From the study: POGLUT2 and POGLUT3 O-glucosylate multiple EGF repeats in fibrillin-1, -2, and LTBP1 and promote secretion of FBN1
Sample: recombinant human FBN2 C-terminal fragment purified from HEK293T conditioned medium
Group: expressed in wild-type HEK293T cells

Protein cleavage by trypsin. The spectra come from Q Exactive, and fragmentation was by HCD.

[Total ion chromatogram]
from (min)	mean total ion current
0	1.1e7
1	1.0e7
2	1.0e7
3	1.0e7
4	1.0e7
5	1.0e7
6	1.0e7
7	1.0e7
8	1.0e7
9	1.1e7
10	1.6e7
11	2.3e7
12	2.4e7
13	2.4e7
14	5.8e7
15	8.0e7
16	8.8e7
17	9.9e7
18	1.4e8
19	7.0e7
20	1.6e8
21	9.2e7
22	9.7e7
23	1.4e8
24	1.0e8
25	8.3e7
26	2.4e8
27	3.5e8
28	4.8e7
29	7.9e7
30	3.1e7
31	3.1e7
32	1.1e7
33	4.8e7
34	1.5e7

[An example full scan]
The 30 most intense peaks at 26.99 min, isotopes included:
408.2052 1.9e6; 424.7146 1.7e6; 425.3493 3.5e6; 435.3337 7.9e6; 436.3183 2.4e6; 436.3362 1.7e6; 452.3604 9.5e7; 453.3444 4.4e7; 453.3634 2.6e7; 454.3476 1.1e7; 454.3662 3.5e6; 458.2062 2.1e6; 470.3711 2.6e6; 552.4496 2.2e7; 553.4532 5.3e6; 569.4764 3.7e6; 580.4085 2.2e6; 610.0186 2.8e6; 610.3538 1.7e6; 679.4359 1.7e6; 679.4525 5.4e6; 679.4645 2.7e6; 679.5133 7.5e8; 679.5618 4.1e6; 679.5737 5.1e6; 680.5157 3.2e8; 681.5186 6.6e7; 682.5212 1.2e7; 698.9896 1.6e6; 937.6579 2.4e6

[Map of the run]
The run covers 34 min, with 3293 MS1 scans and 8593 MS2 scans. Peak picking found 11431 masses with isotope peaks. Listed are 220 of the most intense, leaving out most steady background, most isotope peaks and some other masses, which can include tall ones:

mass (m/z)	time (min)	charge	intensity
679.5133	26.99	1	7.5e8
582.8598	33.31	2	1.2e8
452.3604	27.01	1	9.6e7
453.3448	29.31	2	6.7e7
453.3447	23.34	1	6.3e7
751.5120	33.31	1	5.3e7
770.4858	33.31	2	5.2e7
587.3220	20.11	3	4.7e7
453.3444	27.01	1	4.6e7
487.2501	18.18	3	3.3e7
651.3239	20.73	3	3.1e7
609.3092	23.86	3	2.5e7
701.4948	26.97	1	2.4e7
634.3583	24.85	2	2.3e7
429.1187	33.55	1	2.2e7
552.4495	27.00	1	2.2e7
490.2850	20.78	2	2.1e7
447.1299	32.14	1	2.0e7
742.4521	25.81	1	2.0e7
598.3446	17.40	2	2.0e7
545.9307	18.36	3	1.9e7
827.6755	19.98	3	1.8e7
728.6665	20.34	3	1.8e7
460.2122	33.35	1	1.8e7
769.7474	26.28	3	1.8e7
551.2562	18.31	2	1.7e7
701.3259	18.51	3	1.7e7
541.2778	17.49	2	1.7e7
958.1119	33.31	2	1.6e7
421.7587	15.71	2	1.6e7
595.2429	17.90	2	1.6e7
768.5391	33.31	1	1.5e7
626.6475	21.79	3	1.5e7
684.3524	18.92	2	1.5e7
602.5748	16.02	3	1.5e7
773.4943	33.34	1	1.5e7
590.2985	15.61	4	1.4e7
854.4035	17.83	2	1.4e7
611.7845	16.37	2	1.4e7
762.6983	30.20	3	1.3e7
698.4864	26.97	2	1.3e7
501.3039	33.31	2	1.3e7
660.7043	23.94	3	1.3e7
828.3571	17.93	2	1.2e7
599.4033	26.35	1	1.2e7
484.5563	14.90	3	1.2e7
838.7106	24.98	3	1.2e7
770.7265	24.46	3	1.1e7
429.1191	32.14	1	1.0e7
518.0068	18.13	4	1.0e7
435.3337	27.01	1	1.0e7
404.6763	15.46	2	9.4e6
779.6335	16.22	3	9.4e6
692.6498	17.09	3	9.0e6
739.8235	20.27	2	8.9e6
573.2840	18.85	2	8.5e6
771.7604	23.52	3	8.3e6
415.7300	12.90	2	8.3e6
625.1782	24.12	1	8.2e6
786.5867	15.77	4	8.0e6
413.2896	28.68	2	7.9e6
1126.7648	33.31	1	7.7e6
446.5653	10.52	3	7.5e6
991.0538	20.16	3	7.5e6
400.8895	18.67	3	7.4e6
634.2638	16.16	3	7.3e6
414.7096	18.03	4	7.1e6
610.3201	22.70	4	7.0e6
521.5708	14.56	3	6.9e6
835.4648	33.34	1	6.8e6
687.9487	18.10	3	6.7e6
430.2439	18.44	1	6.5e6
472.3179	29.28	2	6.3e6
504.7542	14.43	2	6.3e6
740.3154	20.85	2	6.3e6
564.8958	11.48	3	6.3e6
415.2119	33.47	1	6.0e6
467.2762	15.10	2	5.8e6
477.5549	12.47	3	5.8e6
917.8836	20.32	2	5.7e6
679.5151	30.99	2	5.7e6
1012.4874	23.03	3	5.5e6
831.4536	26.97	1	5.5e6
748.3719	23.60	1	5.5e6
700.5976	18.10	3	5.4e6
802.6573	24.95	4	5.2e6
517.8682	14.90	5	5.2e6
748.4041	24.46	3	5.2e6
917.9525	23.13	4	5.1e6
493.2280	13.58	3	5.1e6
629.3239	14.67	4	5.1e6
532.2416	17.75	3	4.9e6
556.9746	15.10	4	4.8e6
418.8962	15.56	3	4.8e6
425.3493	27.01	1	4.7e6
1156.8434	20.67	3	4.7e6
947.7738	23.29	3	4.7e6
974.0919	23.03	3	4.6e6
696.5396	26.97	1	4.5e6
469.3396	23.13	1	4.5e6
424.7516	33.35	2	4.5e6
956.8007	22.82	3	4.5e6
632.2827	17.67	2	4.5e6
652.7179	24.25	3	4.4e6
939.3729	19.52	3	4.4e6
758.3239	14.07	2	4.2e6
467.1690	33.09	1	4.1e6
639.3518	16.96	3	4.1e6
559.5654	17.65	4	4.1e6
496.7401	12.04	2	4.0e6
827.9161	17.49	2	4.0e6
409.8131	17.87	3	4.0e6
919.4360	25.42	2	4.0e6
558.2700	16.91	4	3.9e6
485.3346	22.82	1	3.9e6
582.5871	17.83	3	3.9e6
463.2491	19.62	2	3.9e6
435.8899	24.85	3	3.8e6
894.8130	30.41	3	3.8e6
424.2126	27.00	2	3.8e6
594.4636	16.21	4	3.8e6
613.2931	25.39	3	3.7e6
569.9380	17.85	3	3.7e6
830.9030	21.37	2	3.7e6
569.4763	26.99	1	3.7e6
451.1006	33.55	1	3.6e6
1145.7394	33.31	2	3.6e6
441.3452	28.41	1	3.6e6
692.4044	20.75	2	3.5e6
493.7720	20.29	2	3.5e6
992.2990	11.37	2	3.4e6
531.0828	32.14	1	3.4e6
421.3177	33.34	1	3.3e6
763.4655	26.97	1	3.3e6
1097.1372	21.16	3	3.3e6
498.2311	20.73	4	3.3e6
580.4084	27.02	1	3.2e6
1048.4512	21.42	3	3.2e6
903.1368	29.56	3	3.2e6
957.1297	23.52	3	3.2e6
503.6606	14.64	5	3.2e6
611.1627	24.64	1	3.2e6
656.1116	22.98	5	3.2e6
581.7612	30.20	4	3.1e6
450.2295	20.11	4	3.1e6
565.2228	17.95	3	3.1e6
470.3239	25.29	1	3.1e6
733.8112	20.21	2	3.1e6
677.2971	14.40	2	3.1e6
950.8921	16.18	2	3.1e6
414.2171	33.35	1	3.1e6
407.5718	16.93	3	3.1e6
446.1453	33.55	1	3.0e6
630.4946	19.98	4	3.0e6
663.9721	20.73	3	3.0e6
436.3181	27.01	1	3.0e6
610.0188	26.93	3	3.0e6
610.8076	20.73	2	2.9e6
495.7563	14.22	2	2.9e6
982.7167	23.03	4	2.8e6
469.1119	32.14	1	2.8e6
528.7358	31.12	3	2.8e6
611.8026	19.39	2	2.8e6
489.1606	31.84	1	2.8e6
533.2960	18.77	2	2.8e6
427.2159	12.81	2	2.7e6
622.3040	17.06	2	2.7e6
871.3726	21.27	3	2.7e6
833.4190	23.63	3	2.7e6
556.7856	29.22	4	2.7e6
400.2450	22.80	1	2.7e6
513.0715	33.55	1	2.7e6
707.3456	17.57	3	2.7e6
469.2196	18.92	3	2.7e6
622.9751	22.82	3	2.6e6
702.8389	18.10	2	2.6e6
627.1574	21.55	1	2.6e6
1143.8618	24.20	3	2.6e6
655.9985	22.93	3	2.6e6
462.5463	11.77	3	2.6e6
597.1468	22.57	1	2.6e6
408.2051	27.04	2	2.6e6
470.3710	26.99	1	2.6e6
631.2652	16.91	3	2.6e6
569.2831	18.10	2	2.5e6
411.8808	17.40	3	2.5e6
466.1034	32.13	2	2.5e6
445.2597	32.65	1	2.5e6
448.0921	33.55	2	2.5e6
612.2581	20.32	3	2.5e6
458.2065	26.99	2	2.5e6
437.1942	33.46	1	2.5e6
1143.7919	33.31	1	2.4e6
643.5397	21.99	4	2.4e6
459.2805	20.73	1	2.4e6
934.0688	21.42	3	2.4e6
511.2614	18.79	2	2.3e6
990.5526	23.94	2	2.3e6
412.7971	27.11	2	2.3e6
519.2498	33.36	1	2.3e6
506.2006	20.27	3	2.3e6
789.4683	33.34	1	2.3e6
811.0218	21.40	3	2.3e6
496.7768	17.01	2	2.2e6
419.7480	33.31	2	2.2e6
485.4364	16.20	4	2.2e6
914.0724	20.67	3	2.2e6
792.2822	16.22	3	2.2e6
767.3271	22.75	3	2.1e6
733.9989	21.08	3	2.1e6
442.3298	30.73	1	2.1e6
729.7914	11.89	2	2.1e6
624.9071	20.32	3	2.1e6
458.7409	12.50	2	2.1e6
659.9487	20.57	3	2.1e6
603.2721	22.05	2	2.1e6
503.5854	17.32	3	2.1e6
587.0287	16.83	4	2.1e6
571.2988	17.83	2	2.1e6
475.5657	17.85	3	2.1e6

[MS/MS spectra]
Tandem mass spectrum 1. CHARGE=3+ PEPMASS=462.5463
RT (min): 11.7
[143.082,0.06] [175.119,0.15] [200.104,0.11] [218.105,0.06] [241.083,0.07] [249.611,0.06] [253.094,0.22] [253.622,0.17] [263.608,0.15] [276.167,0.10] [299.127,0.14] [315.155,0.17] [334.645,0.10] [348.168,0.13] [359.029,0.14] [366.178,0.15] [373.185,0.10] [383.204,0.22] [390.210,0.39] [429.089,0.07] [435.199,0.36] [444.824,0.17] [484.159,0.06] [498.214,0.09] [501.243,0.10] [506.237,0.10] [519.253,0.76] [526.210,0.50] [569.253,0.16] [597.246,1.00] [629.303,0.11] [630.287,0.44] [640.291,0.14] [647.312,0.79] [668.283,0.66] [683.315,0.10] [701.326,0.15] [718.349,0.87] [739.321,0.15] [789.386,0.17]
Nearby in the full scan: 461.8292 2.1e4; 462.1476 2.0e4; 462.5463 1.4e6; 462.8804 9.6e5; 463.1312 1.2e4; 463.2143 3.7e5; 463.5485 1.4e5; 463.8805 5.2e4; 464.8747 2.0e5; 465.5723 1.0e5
Ion assignments: 143.082 internal-AA, 175.119 y1, 200.104 internal-AQ, 253.094 b2, 263.608 b4++, 276.167 y2, 299.127 b5++, 315.155 y5-H2O++, 334.645 b6++, 348.168 b3-H2O, 366.178 b3, 373.185 y3-NH3, 390.210 y3, 498.214 a4, 501.243 y4-H2O, 519.253 y4, 526.210 b4, 569.253 a5, 597.246 b5, 629.303 y5-H2O, 630.287 y5-NH3, 640.291 a6, 647.312 y5, 668.283 b6, 701.326 y6-NH3, 718.349 y6, 739.321 b7, 789.386 y7
Best candidate: HDLC[Carbamidomethyl]AAAQENTR
Estimated confidence: 0.99

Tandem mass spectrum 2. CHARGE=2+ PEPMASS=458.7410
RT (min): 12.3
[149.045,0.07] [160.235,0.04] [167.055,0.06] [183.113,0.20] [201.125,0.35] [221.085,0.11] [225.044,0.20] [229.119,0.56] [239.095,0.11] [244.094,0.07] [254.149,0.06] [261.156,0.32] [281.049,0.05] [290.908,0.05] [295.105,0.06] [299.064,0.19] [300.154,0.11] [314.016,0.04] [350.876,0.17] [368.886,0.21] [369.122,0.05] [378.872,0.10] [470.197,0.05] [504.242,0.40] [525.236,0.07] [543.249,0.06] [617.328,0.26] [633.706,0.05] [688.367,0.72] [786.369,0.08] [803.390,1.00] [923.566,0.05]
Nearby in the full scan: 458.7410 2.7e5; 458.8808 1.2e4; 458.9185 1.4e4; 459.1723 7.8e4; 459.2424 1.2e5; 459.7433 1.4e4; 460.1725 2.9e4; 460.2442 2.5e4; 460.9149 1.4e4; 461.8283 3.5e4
Ion assignments: 201.125 a2, 229.119 b2, 244.094 internal-NE, 261.156 y2, 300.154 b3, 504.242 y4, 617.328 y5, 688.367 y6, 786.369 y7-NH3, 803.390 y7
Best candidate: IDALNENK
Estimated confidence: 0.99

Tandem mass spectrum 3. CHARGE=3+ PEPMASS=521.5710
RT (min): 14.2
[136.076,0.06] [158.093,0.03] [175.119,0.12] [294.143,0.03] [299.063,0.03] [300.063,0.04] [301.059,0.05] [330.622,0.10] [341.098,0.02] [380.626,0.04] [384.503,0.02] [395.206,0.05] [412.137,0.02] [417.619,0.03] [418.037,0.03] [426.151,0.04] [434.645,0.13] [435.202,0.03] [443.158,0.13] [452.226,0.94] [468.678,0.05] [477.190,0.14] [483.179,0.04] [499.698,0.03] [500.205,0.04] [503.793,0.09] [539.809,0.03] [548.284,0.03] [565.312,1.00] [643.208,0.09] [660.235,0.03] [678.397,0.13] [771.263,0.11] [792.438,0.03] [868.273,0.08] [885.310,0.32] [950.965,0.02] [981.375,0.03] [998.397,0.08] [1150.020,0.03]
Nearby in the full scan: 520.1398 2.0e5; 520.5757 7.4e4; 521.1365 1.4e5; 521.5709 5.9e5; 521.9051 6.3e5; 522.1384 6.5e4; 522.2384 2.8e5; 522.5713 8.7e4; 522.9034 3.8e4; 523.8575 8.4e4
Ion assignments: 136.076 imm. Y, 158.093 y1-NH3, 175.119 y1, 395.206 y3, 426.151 b3, 434.645 b7-NH3++, 435.202 y4-NH3, 443.158 b7++, 452.226 y4, 483.179 b4, 499.698 b8++, 500.205 b8++ M+1, 548.284 y5-NH3, 565.312 y5, 643.208 b5, 678.397 y6, 771.263 b6, 792.438 y7, 868.273 b7-NH3, 885.310 b7, 981.375 b8-NH3, 998.397 b8
Best candidate: C[Carbamidomethyl]QHGC[Carbamidomethyl]QNIIGGYR
Estimated confidence: 0.50
Alternatives: C[Carbamidomethyl]QHGC[Carbamidomethyl]QNILGGYR [0.50]

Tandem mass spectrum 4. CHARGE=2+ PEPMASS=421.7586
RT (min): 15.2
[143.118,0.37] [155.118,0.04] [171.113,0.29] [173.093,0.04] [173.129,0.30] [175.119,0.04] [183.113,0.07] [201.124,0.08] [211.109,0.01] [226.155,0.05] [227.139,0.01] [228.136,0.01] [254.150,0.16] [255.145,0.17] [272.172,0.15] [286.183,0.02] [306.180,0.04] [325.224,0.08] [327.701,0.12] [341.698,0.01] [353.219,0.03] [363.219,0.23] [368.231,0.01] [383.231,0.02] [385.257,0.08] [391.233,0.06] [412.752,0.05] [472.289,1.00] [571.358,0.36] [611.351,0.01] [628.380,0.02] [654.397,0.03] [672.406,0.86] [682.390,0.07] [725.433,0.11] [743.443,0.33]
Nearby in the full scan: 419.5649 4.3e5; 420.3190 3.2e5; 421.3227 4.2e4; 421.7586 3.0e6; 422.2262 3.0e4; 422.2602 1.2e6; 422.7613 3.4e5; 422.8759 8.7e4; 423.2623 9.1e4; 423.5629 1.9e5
Ion assignments: 143.118 a2, 171.113 b2, 173.093 internal-AT, 173.129 internal-TV-CO, 175.119 y1, 183.113 internal-TV-H2O, 201.124 internal-TV, 228.136 y4-NH3++, 254.150 b3-H2O, 255.145 y2-NH3, 272.172 y2, 286.183 y5++, 327.701 y6-H2O++, 353.219 b4-H2O, 363.219 y7-H2O++, 368.231 y3-NH3, 385.257 y3, 412.752 prec-H2O++, 472.289 y4, 571.358 y5, 654.397 y6-H2O, 672.406 y6, 725.433 y7-H2O, 743.443 y7
Best candidate: VATVSLPR
Estimated confidence: 0.99

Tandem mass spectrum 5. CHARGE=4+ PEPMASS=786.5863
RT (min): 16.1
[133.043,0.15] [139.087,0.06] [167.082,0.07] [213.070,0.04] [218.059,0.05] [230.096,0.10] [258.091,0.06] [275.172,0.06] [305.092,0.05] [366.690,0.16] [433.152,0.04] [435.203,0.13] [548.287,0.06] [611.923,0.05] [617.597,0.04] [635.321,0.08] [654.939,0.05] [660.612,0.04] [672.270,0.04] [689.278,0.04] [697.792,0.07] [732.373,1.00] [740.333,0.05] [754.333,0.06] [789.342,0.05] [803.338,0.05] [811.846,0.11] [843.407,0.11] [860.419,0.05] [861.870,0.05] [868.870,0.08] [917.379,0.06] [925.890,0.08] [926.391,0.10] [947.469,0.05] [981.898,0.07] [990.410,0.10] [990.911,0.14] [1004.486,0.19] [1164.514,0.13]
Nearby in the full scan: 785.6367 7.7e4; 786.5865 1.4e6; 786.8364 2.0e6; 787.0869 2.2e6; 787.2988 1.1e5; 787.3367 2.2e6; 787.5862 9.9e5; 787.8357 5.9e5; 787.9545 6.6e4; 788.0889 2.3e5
Ion assignments: 133.043 a1, 218.059 internal-C[Carbamidomethyl]G, 230.096 a2, 258.091 b2, 275.172 y3, 305.092 internal-C[Carbamidomethyl]GS, 366.690 y7++, 433.152 internal-C[Carbamidomethyl]GSQ, 435.203 y4, 548.287 y5, 617.597 b16+++, 635.321 y6, 660.612 b17+++, 689.278 b12-NH3++, 697.792 b12++, 732.373 y7, 754.333 b13++, 803.338 b14-NH3++, 811.846 b14++, 843.407 y8-NH3, 868.870 b15++, 917.379 b16-NH3++, 925.890 b16++, 926.391 b16++ M+1, 947.469 y9, 981.898 b17-NH3++, 990.410 b17++, 990.911 y18++, 1004.486 y10, 1164.514 y11
Best candidate: C[Carbamidomethyl]PPGFTQHHTAC[Carbamidomethyl]IDNNEC[Carbamidomethyl]GSQPSLC[Carbamidomethyl]GAK
Estimated confidence: 0.99

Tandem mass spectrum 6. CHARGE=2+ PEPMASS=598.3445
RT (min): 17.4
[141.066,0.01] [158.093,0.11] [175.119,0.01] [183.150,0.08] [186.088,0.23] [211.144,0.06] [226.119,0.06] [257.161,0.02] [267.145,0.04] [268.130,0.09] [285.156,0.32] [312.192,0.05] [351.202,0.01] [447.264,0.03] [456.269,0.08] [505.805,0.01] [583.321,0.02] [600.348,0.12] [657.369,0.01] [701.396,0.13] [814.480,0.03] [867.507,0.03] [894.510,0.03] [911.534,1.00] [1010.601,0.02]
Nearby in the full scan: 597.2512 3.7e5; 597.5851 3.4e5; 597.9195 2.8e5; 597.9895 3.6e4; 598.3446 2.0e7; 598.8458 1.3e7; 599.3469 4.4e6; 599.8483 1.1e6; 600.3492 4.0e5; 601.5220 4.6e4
Ion assignments: 158.093 a2, 175.119 y1, 183.150 internal-PI-CO, 186.088 b2, 211.144 internal-PI, 257.161 a3, 267.145 b3-H2O, 268.130 b3-NH3, 285.156 b3, 312.192 internal-PIT, 351.202 y6++, 447.264 y8-H2O++, 456.269 y8++, 505.805 y9++, 583.321 y5-NH3, 600.348 y5, 701.396 y6, 814.480 y7, 894.510 y8-NH3, 911.534 y8, 1010.601 y9
Best candidate: NAVPITPTLNR
Estimated confidence: 0.99

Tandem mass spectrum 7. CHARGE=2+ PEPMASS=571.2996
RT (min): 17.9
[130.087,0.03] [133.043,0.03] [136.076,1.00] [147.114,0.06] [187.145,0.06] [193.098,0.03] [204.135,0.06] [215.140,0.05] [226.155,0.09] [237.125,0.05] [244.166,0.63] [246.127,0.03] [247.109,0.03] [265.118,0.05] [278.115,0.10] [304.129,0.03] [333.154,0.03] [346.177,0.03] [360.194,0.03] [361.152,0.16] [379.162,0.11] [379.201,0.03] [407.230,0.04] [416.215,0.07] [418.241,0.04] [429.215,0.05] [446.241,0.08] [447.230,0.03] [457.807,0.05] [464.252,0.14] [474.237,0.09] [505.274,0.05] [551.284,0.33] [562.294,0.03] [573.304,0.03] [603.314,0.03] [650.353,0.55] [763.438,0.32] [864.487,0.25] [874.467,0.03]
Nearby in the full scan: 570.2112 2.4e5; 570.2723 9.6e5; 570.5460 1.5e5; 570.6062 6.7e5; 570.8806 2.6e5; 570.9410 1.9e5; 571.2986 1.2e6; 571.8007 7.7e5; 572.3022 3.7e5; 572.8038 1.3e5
Ion assignments: 130.087 y1-NH3, 136.076 imm. Y, 147.114 y1, 187.145 internal-TL-CO, 215.140 internal-TL, 226.155 y2-H2O, 237.125 internal-YT-CO, 244.166 y2, 247.109 internal-YT-H2O, 265.118 internal-YT, 278.115 b3, 361.152 b4-H2O, 379.162 b4, 407.230 y3, 446.241 y4-H2O, 447.230 y4-NH3, 464.252 y4, 474.237 b5-H2O, 505.274 y9-H2O++, 551.284 y5, 562.294 prec-H2O++, 573.304 b6-H2O, 650.353 y6, 763.438 y7, 864.487 y8
Best candidate: GGYTLVSGYPK
Estimated confidence: 0.99

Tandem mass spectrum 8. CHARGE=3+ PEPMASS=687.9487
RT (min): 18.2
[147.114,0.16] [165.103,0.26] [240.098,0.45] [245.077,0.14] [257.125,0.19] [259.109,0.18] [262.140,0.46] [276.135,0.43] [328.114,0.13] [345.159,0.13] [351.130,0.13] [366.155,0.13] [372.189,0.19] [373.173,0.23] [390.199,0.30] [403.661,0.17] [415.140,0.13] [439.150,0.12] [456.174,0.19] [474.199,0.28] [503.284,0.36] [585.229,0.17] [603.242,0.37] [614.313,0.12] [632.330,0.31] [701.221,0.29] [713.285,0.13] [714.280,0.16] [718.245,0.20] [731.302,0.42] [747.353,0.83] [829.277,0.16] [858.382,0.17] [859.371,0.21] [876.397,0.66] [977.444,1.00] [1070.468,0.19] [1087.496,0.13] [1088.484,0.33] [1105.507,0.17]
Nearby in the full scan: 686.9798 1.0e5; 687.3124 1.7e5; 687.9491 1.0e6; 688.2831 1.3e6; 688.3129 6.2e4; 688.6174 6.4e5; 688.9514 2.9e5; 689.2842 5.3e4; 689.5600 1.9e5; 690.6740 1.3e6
Ion assignments: 147.114 y1, 245.077 internal-ED, 257.125 internal-QQ, 259.109 b2-NH3, 262.140 y2, 276.135 b2, 345.159 b3-H3PO4, 372.189 y3-H2O, 373.173 y3-NH3, 390.199 y3, 415.140 a3, 474.199 b4-H3PO4, 503.284 y4, 603.242 b5-H3PO4, 614.313 y5-H2O, 632.330 y5, 701.221 b5, 731.302 b6-H3PO4, 747.353 y6, 829.277 b6, 858.382 y7-H2O, 876.397 y7, 977.444 y8, 1087.496 y9-H2O, 1105.507 y9
Best candidate: FQS[Phospho]EEQQQTEDELQDK
Estimated confidence: 0.98

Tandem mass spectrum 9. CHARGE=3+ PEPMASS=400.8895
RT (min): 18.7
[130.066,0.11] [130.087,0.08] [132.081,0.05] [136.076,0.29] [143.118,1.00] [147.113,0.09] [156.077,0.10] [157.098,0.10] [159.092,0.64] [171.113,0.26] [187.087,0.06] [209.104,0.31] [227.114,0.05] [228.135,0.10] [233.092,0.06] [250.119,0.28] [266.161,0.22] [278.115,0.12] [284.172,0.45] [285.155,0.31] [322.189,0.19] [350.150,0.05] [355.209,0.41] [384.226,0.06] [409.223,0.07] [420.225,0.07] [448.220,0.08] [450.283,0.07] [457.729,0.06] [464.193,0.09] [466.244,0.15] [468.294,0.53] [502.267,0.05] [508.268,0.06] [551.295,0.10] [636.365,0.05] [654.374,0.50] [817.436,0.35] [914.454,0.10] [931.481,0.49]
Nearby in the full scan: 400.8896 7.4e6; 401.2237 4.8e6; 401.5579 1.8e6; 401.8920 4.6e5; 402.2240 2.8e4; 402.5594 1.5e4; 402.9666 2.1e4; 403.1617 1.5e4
Ion assignments: 130.087 y1-NH3, 136.076 imm. Y, 143.118 internal-GI-CO, 147.113 y1, 157.098 b2, 159.092 imm. W, 171.113 internal-GI, 209.104 internal-AH, 228.135 internal-IN, 250.119 internal-NY-CO, 266.161 y2-H2O, 278.115 internal-NY, 284.172 y2, 285.155 internal-GIN, 322.189 internal-LAH, 350.150 internal-YW, 355.209 y3, 384.226 b4, 409.223 y6++, 448.220 internal-GINY, 450.283 y4-H2O, 457.729 y7-NH3++, 464.193 internal-NYW, 466.244 y7++, 468.294 y4, 508.268 internal-WLAH, 551.295 y9++, 654.374 y5, 817.436 y6, 914.454 y7-NH3, 931.481 y7
Best candidate: VGINYWLAHK
Estimated confidence: 0.99

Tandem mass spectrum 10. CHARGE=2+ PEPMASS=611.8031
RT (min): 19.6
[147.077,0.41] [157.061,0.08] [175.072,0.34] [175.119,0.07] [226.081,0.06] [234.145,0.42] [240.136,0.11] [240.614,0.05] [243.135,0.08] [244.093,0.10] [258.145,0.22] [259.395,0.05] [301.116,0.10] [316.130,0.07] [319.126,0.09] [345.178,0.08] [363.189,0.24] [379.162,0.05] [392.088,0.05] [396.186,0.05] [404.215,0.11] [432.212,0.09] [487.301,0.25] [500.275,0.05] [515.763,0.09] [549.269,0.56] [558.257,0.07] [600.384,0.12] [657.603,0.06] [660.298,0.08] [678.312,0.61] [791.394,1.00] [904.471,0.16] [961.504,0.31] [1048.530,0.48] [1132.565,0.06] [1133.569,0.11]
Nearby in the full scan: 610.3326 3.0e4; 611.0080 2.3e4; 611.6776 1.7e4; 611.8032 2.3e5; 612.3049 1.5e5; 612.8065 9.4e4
Ion assignments: 147.077 a2, 157.061 b2-H2O, 175.072 b2, 234.145 y2, 240.136 internal-SGL-H2O, 243.135 internal-LE, 244.093 b3-H2O, 258.145 internal-SGL, 301.116 b4-H2O, 316.130 internal-EW, 319.126 b4, 345.178 y3-H2O, 363.189 y3, 404.215 a5, 432.212 b5, 515.763 y9-H2O++, 549.269 y4, 558.257 internal-LEWE, 660.298 y5-H2O, 678.312 y5, 791.394 y6, 904.471 y7, 961.504 y8, 1048.530 y9
Best candidate: SSSGLLEWESK
Estimated confidence: 0.99

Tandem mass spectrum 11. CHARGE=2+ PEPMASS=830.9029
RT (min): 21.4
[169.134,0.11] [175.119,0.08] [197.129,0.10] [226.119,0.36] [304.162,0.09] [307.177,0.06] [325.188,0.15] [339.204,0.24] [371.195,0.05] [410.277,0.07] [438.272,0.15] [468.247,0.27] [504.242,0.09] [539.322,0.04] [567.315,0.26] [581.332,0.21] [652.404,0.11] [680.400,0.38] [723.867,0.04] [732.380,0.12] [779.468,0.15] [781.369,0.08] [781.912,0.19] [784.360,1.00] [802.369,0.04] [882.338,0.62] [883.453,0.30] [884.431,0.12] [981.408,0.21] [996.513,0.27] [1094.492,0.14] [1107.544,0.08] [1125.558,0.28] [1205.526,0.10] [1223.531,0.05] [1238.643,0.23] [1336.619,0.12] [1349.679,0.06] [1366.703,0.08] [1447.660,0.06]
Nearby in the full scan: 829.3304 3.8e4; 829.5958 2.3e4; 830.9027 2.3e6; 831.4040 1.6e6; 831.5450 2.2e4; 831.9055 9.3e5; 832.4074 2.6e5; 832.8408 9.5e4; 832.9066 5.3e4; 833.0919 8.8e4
Ion assignments: 169.134 a2, 175.119 y1, 197.129 b2, 226.119 internal-PQ, 304.162 y2, 307.177 b3-H2O, 325.188 b3, 339.204 internal-PQL, 371.195 internal-QLE, 410.277 a4, 438.272 b4, 468.247 internal-PQLE, 504.242 y4, 539.322 a5, 567.315 b5, 581.332 internal-PQLEI, 652.404 a6, 680.400 b6, 732.380 y13-H3PO4++, 779.468 b7, 781.369 y13++, 781.912 prec-H3PO4++, 784.360 y7-H3PO4, 882.338 y7, 981.408 y8, 996.513 y9-H3PO4, 1094.492 y9, 1125.558 y10-H3PO4, 1205.526 y10-H2O, 1223.531 y10, 1238.643 y11-H3PO4, 1336.619 y11, 1366.703 y12-H3PO4, 1447.660 y12-NH3
Best candidate: VPQLEIVPNS[Phospho]AEER
Estimated confidence: 0.98

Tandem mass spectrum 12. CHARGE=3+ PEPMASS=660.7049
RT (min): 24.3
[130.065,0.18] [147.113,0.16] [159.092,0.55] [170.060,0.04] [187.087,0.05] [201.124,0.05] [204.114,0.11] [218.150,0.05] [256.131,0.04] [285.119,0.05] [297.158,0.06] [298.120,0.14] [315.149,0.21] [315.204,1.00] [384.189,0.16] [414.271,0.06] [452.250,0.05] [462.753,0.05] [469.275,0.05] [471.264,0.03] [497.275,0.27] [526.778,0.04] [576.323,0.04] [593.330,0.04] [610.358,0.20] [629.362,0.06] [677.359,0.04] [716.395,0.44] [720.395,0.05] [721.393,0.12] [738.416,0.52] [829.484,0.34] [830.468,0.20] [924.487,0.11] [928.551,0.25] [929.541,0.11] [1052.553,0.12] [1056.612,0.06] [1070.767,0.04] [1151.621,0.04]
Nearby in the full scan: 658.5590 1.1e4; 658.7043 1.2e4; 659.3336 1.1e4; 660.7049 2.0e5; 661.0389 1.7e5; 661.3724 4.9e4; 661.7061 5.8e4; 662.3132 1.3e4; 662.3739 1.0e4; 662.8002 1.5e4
Ion assignments: 147.113 y1, 159.092 imm. W, 201.124 y2-NH3, 218.150 y2, 256.131 b3, 297.158 internal-PAQ, 315.149 internal-QW, 315.204 y3, 384.189 b4, 414.271 y4, 469.275 a5, 497.275 b5, 593.330 b6-NH3, 610.358 b6, 629.362 y6, 677.359 y12-NH3++, 716.395 y7, 720.395 b7-H2O, 721.393 b7-NH3, 738.416 b7, 829.484 y8, 924.487 b8, 928.551 y9, 1052.553 b9, 1056.612 y10, 1151.621 b10
Best candidate: SPAQILQWQVLSNTVPAK
Estimated confidence: 0.98

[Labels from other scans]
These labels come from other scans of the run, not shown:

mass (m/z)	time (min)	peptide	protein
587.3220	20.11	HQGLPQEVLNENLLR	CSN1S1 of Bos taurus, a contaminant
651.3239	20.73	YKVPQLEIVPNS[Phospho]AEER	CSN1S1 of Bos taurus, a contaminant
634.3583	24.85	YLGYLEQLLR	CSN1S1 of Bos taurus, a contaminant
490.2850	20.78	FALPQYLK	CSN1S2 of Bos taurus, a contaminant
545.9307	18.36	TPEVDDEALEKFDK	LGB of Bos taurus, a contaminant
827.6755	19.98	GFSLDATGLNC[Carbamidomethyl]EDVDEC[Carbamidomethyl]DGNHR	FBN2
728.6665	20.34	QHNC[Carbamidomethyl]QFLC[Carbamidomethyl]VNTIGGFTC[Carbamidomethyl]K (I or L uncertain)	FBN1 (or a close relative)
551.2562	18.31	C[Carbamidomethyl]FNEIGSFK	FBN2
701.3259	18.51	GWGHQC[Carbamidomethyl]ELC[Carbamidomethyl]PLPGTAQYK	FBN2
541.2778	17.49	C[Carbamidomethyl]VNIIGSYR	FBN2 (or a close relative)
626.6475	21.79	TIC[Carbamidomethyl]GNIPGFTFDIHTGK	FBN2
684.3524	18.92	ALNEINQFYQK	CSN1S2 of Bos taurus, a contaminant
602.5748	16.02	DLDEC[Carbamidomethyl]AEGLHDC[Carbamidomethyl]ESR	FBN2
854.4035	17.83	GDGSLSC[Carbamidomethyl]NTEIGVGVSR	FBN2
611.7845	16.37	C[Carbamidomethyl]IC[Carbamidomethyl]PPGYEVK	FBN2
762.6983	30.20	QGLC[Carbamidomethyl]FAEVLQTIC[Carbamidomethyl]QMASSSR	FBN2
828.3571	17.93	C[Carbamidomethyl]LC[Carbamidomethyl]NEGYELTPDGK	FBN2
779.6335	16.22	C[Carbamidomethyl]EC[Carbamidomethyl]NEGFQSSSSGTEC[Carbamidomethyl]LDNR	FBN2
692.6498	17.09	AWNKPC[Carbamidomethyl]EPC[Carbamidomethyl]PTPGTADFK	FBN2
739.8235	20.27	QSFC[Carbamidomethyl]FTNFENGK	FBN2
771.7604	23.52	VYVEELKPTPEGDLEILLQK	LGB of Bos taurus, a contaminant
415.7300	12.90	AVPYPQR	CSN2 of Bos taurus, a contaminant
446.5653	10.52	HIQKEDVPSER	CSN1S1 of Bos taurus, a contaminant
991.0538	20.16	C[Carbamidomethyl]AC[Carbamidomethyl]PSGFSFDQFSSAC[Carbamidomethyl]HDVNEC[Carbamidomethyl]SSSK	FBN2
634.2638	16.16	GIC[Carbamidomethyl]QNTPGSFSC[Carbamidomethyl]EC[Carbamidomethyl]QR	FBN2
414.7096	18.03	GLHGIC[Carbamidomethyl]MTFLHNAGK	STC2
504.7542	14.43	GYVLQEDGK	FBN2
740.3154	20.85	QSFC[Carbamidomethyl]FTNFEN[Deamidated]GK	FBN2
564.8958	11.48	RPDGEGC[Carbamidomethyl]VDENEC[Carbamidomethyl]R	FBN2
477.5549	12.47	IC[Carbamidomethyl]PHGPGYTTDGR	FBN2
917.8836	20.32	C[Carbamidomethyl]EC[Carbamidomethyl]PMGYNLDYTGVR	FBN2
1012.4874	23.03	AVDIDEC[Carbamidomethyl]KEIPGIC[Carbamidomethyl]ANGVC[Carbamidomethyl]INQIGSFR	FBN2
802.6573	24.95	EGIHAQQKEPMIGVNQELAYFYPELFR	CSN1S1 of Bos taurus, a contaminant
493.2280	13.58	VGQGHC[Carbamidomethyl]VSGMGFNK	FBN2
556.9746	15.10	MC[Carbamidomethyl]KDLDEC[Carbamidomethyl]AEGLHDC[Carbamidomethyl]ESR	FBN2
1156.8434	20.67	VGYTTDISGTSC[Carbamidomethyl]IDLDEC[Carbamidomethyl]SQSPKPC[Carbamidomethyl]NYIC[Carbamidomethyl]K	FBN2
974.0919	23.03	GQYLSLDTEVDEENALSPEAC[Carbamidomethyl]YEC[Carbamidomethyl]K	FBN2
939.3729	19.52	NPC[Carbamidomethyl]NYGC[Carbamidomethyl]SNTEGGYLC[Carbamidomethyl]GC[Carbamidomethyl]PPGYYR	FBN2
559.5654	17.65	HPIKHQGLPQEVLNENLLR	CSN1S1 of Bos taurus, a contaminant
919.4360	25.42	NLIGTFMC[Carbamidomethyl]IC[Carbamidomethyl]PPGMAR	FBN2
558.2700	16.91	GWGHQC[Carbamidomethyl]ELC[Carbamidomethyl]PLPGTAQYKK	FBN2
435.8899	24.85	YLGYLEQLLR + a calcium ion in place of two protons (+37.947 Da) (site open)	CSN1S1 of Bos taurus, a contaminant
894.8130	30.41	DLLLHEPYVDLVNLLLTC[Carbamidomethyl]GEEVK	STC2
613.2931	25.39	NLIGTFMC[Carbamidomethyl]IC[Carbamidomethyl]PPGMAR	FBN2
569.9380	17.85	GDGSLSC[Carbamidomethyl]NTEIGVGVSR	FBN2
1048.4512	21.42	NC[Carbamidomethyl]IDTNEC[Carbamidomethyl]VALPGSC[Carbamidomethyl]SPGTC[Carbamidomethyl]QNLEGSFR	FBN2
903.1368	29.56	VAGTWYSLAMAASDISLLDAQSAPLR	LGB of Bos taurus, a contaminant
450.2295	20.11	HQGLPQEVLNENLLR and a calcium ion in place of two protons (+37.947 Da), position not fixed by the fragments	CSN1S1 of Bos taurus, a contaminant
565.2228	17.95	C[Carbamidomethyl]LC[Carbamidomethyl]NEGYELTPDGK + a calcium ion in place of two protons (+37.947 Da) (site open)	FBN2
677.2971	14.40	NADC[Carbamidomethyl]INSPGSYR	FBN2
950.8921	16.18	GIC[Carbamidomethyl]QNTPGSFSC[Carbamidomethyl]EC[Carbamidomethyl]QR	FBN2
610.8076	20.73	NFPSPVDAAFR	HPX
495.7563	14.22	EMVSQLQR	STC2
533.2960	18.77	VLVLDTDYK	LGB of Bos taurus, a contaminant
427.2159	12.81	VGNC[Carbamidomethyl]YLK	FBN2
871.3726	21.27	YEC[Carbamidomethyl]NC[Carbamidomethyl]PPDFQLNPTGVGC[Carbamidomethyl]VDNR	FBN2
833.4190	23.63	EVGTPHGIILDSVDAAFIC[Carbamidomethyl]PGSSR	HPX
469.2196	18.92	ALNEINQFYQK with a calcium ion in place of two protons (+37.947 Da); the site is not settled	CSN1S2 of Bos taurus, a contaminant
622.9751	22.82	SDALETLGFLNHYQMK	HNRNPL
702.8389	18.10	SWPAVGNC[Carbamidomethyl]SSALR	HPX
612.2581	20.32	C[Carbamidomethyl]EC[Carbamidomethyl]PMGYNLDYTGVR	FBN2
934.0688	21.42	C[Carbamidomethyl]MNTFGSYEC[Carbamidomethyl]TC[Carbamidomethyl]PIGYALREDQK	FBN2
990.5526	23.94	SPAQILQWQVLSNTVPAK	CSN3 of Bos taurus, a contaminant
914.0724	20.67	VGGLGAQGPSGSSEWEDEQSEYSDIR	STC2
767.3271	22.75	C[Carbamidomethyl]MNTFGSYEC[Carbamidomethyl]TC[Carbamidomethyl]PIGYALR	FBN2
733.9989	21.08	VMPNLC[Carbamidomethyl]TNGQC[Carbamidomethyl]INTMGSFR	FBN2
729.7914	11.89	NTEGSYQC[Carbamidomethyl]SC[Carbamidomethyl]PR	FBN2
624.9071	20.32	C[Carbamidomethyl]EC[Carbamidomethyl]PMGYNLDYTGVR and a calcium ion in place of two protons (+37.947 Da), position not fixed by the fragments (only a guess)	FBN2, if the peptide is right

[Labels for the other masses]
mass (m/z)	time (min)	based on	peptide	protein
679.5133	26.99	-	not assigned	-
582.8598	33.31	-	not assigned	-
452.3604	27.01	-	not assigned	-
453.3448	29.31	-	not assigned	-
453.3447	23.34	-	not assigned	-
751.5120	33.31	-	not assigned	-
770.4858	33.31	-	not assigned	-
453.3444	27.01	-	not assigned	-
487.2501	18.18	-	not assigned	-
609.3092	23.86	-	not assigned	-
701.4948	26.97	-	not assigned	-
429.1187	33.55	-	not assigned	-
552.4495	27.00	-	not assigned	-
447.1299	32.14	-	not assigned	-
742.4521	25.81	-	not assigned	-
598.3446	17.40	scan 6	NAVPITPTLNR	CSN1S2 of Bos taurus, a contaminant
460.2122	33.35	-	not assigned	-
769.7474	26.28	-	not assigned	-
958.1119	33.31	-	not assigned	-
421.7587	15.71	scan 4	VATVSLPR	Trypsin (P00761) of Sus scrofa, a contaminant
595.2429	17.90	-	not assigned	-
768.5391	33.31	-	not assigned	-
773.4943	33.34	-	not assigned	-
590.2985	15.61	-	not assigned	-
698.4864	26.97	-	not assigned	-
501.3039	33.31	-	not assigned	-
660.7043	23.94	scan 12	SPAQILQWQVLSNTVPAK	CSN3 of Bos taurus, a contaminant
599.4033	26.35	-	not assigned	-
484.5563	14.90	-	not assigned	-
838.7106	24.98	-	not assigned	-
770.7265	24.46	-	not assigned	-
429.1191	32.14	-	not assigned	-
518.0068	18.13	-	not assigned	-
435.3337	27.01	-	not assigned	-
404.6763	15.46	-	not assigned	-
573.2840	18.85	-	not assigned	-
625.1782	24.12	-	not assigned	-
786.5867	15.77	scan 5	C[Carbamidomethyl]PPGFTQHHTAC[Carbamidomethyl]IDNNEC[Carbamidomethyl]GSQPSLC[Carbamidomethyl]GAK	FBN2
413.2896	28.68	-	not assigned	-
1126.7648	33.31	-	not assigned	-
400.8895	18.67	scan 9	VGINYWLAHK	LALBA of Bos taurus, a contaminant
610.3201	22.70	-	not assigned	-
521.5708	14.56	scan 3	C[Carbamidomethyl]QHGC[Carbamidomethyl]QNIIGGYR (I or L uncertain)	FBN1 (or a close relative)
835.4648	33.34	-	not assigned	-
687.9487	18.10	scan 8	FQS[Phospho]EEQQQTEDELQDK	CSN2 of Bos taurus, a contaminant
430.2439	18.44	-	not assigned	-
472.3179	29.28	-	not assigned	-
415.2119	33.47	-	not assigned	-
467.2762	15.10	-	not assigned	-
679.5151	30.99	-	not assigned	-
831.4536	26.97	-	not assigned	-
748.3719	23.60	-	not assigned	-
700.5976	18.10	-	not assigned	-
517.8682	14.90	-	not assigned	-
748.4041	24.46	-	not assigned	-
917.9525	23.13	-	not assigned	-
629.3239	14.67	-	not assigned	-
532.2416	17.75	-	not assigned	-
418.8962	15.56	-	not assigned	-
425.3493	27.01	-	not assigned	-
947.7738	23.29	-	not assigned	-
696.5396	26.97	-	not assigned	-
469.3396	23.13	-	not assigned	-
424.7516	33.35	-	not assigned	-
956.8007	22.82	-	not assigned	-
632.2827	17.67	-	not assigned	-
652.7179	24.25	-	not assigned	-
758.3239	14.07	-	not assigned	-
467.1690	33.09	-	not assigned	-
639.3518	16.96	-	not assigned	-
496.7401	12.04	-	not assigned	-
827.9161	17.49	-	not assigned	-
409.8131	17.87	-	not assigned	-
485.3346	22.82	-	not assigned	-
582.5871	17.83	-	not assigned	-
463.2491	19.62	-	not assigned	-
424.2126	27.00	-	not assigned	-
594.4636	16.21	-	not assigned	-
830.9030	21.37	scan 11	VPQLEIVPNS[Phospho]AEER	CSN1S1 of Bos taurus, a contaminant
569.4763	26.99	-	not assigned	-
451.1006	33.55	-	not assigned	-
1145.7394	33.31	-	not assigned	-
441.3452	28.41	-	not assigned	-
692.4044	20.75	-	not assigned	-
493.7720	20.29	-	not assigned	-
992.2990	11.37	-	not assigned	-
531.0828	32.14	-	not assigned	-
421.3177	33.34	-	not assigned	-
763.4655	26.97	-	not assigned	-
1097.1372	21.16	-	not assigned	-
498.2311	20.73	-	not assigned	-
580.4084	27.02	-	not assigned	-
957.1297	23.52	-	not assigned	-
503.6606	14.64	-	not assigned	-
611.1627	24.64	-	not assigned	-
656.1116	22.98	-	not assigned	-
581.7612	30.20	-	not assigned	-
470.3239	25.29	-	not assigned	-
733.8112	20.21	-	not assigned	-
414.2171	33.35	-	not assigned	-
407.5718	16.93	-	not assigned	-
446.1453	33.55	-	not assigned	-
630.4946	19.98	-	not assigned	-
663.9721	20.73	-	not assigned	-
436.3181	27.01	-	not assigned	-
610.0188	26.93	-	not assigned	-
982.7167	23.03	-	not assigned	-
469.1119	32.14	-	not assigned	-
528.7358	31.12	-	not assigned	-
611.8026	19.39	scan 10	SSSGLLEWESK	HNRNPL
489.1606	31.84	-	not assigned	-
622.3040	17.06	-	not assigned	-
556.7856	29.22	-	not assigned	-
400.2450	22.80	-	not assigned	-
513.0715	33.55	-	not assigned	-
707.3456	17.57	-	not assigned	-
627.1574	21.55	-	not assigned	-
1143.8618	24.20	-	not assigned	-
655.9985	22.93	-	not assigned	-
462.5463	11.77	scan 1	HDLC[Carbamidomethyl]AAAQENTR	STC2
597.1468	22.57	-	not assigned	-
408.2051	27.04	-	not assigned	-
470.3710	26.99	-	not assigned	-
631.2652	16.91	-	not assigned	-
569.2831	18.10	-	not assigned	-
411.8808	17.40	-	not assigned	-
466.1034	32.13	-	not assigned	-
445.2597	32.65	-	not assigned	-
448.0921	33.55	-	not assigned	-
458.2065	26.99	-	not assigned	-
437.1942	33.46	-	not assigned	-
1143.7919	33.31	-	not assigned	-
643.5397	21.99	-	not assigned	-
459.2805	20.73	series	probably a PEG-type polymer or detergent, in a series 44.026 Da apart in neutral mass	-
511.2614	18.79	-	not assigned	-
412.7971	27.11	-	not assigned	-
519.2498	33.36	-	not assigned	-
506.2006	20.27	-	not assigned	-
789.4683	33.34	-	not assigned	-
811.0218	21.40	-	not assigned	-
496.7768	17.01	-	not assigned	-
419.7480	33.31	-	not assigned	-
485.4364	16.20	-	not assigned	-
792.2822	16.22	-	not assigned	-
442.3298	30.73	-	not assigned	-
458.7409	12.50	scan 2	IDALNENK	LGB of Bos taurus, a contaminant
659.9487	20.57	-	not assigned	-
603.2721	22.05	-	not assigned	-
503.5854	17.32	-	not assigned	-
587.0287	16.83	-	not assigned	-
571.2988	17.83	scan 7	GGYTLVSGYPK	HPX
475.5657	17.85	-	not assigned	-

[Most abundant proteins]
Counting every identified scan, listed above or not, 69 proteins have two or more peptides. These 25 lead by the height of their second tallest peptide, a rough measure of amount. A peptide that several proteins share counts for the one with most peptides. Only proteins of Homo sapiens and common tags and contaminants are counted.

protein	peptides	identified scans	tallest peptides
Alpha-S1-casein (CSN1S1, P02662, Bos taurus), a common contaminant	12	105	4.7e7 4.2e7 3.1e7
Alpha-S2-casein (CSN1S2, P02663, Bos taurus), a common contaminant	7	31	2.1e7 2.0e7 1.5e7
Fibrillin-2 (FBN2, P35556)	59	363	1.8e7 1.7e7 1.7e7
Kappa-casein (CSN3, P02668, Bos taurus), a common contaminant	8	42	2.1e7 1.3e7 7.5e5
Beta-lactoglobulin (LGB, P02754, Bos taurus), a common contaminant	13	52	1.9e7 8.3e6 3.2e6
Beta-casein (CSN2, P02666, Bos taurus), a common contaminant	5	49	2.5e7 8.3e6 6.7e6
Fibrillin-1 (FBN1, P35555) (or a close relative)	3	23	1.8e7 6.9e6 8.1e5
Stanniocalcin-2 (STC2, O76061)	10	53	7.1e6 3.8e6 2.9e6
Hemopexin (HPX, P02790)	15	46	2.9e6 2.7e6 2.6e6
Heterogeneous nuclear ribonucleoprotein L (HNRNPL, P14866)	20	54	2.8e6 2.6e6 2.0e6
Albumin (ALB, P02769, Bos taurus), a common contaminant	25	43	1.4e6 1.3e6 1.2e6
Alpha-lactalbumin (LALBA, P00711, Bos taurus), a common contaminant	2	7	7.4e6 1.2e6
Splicing factor, proline- and glutamine-rich (SFPQ, P23246)	9	12	9.1e5 8.1e5 7.6e5
Keratin, type II cytoskeletal 1 (KRT1, P04264), a common contaminant	10	15	6.2e5 6.1e5 5.7e5
Nidogen-1 (NID1, P14543)	21	25	8.6e5 5.8e5 5.3e5
Alpha-2-macroglobulin (A2M, Q7SIH1, Bos taurus), a common contaminant	35	54	6.7e5 5.4e5 5.1e5
ATP-dependent RNA helicase DHX15 (DHX15, O43143)	16	21	4.6e5 4.4e5 4.3e5
Alpha-1-antiproteinase (SERPINA1, P34955, Bos taurus), a common contaminant	5	8	4.1e5 4.1e5 2.5e5
Splicing factor 3B subunit 4 (SF3B4, Q15427)	4	9	4.4e5 3.8e5 1.8e5
Non-POU domain-containing octamer-binding protein (NONO, Q15233)	7	7	5.0e5 3.5e5 3.0e5
Adipose-secreted signaling protein (ADISSP, Q9GZN8)	4	5	1.0e6 3.3e5 1.9e5
Zinc transporter ZIP10 (SLC39A10, Q9ULF5)	3	4	3.3e5 3.3e5 1.5e5
Splicing factor 3A subunit 1 (SF3A1, Q15459)	8	8	3.7e5 3.2e5 2.1e5
Legumain (LGMN, Q99538)	8	13	3.5e5 3.1e5 2.7e5
Trypsin (P00761, Sus scrofa), a common contaminant	3	14	1.6e7 3.0e5 2.3e5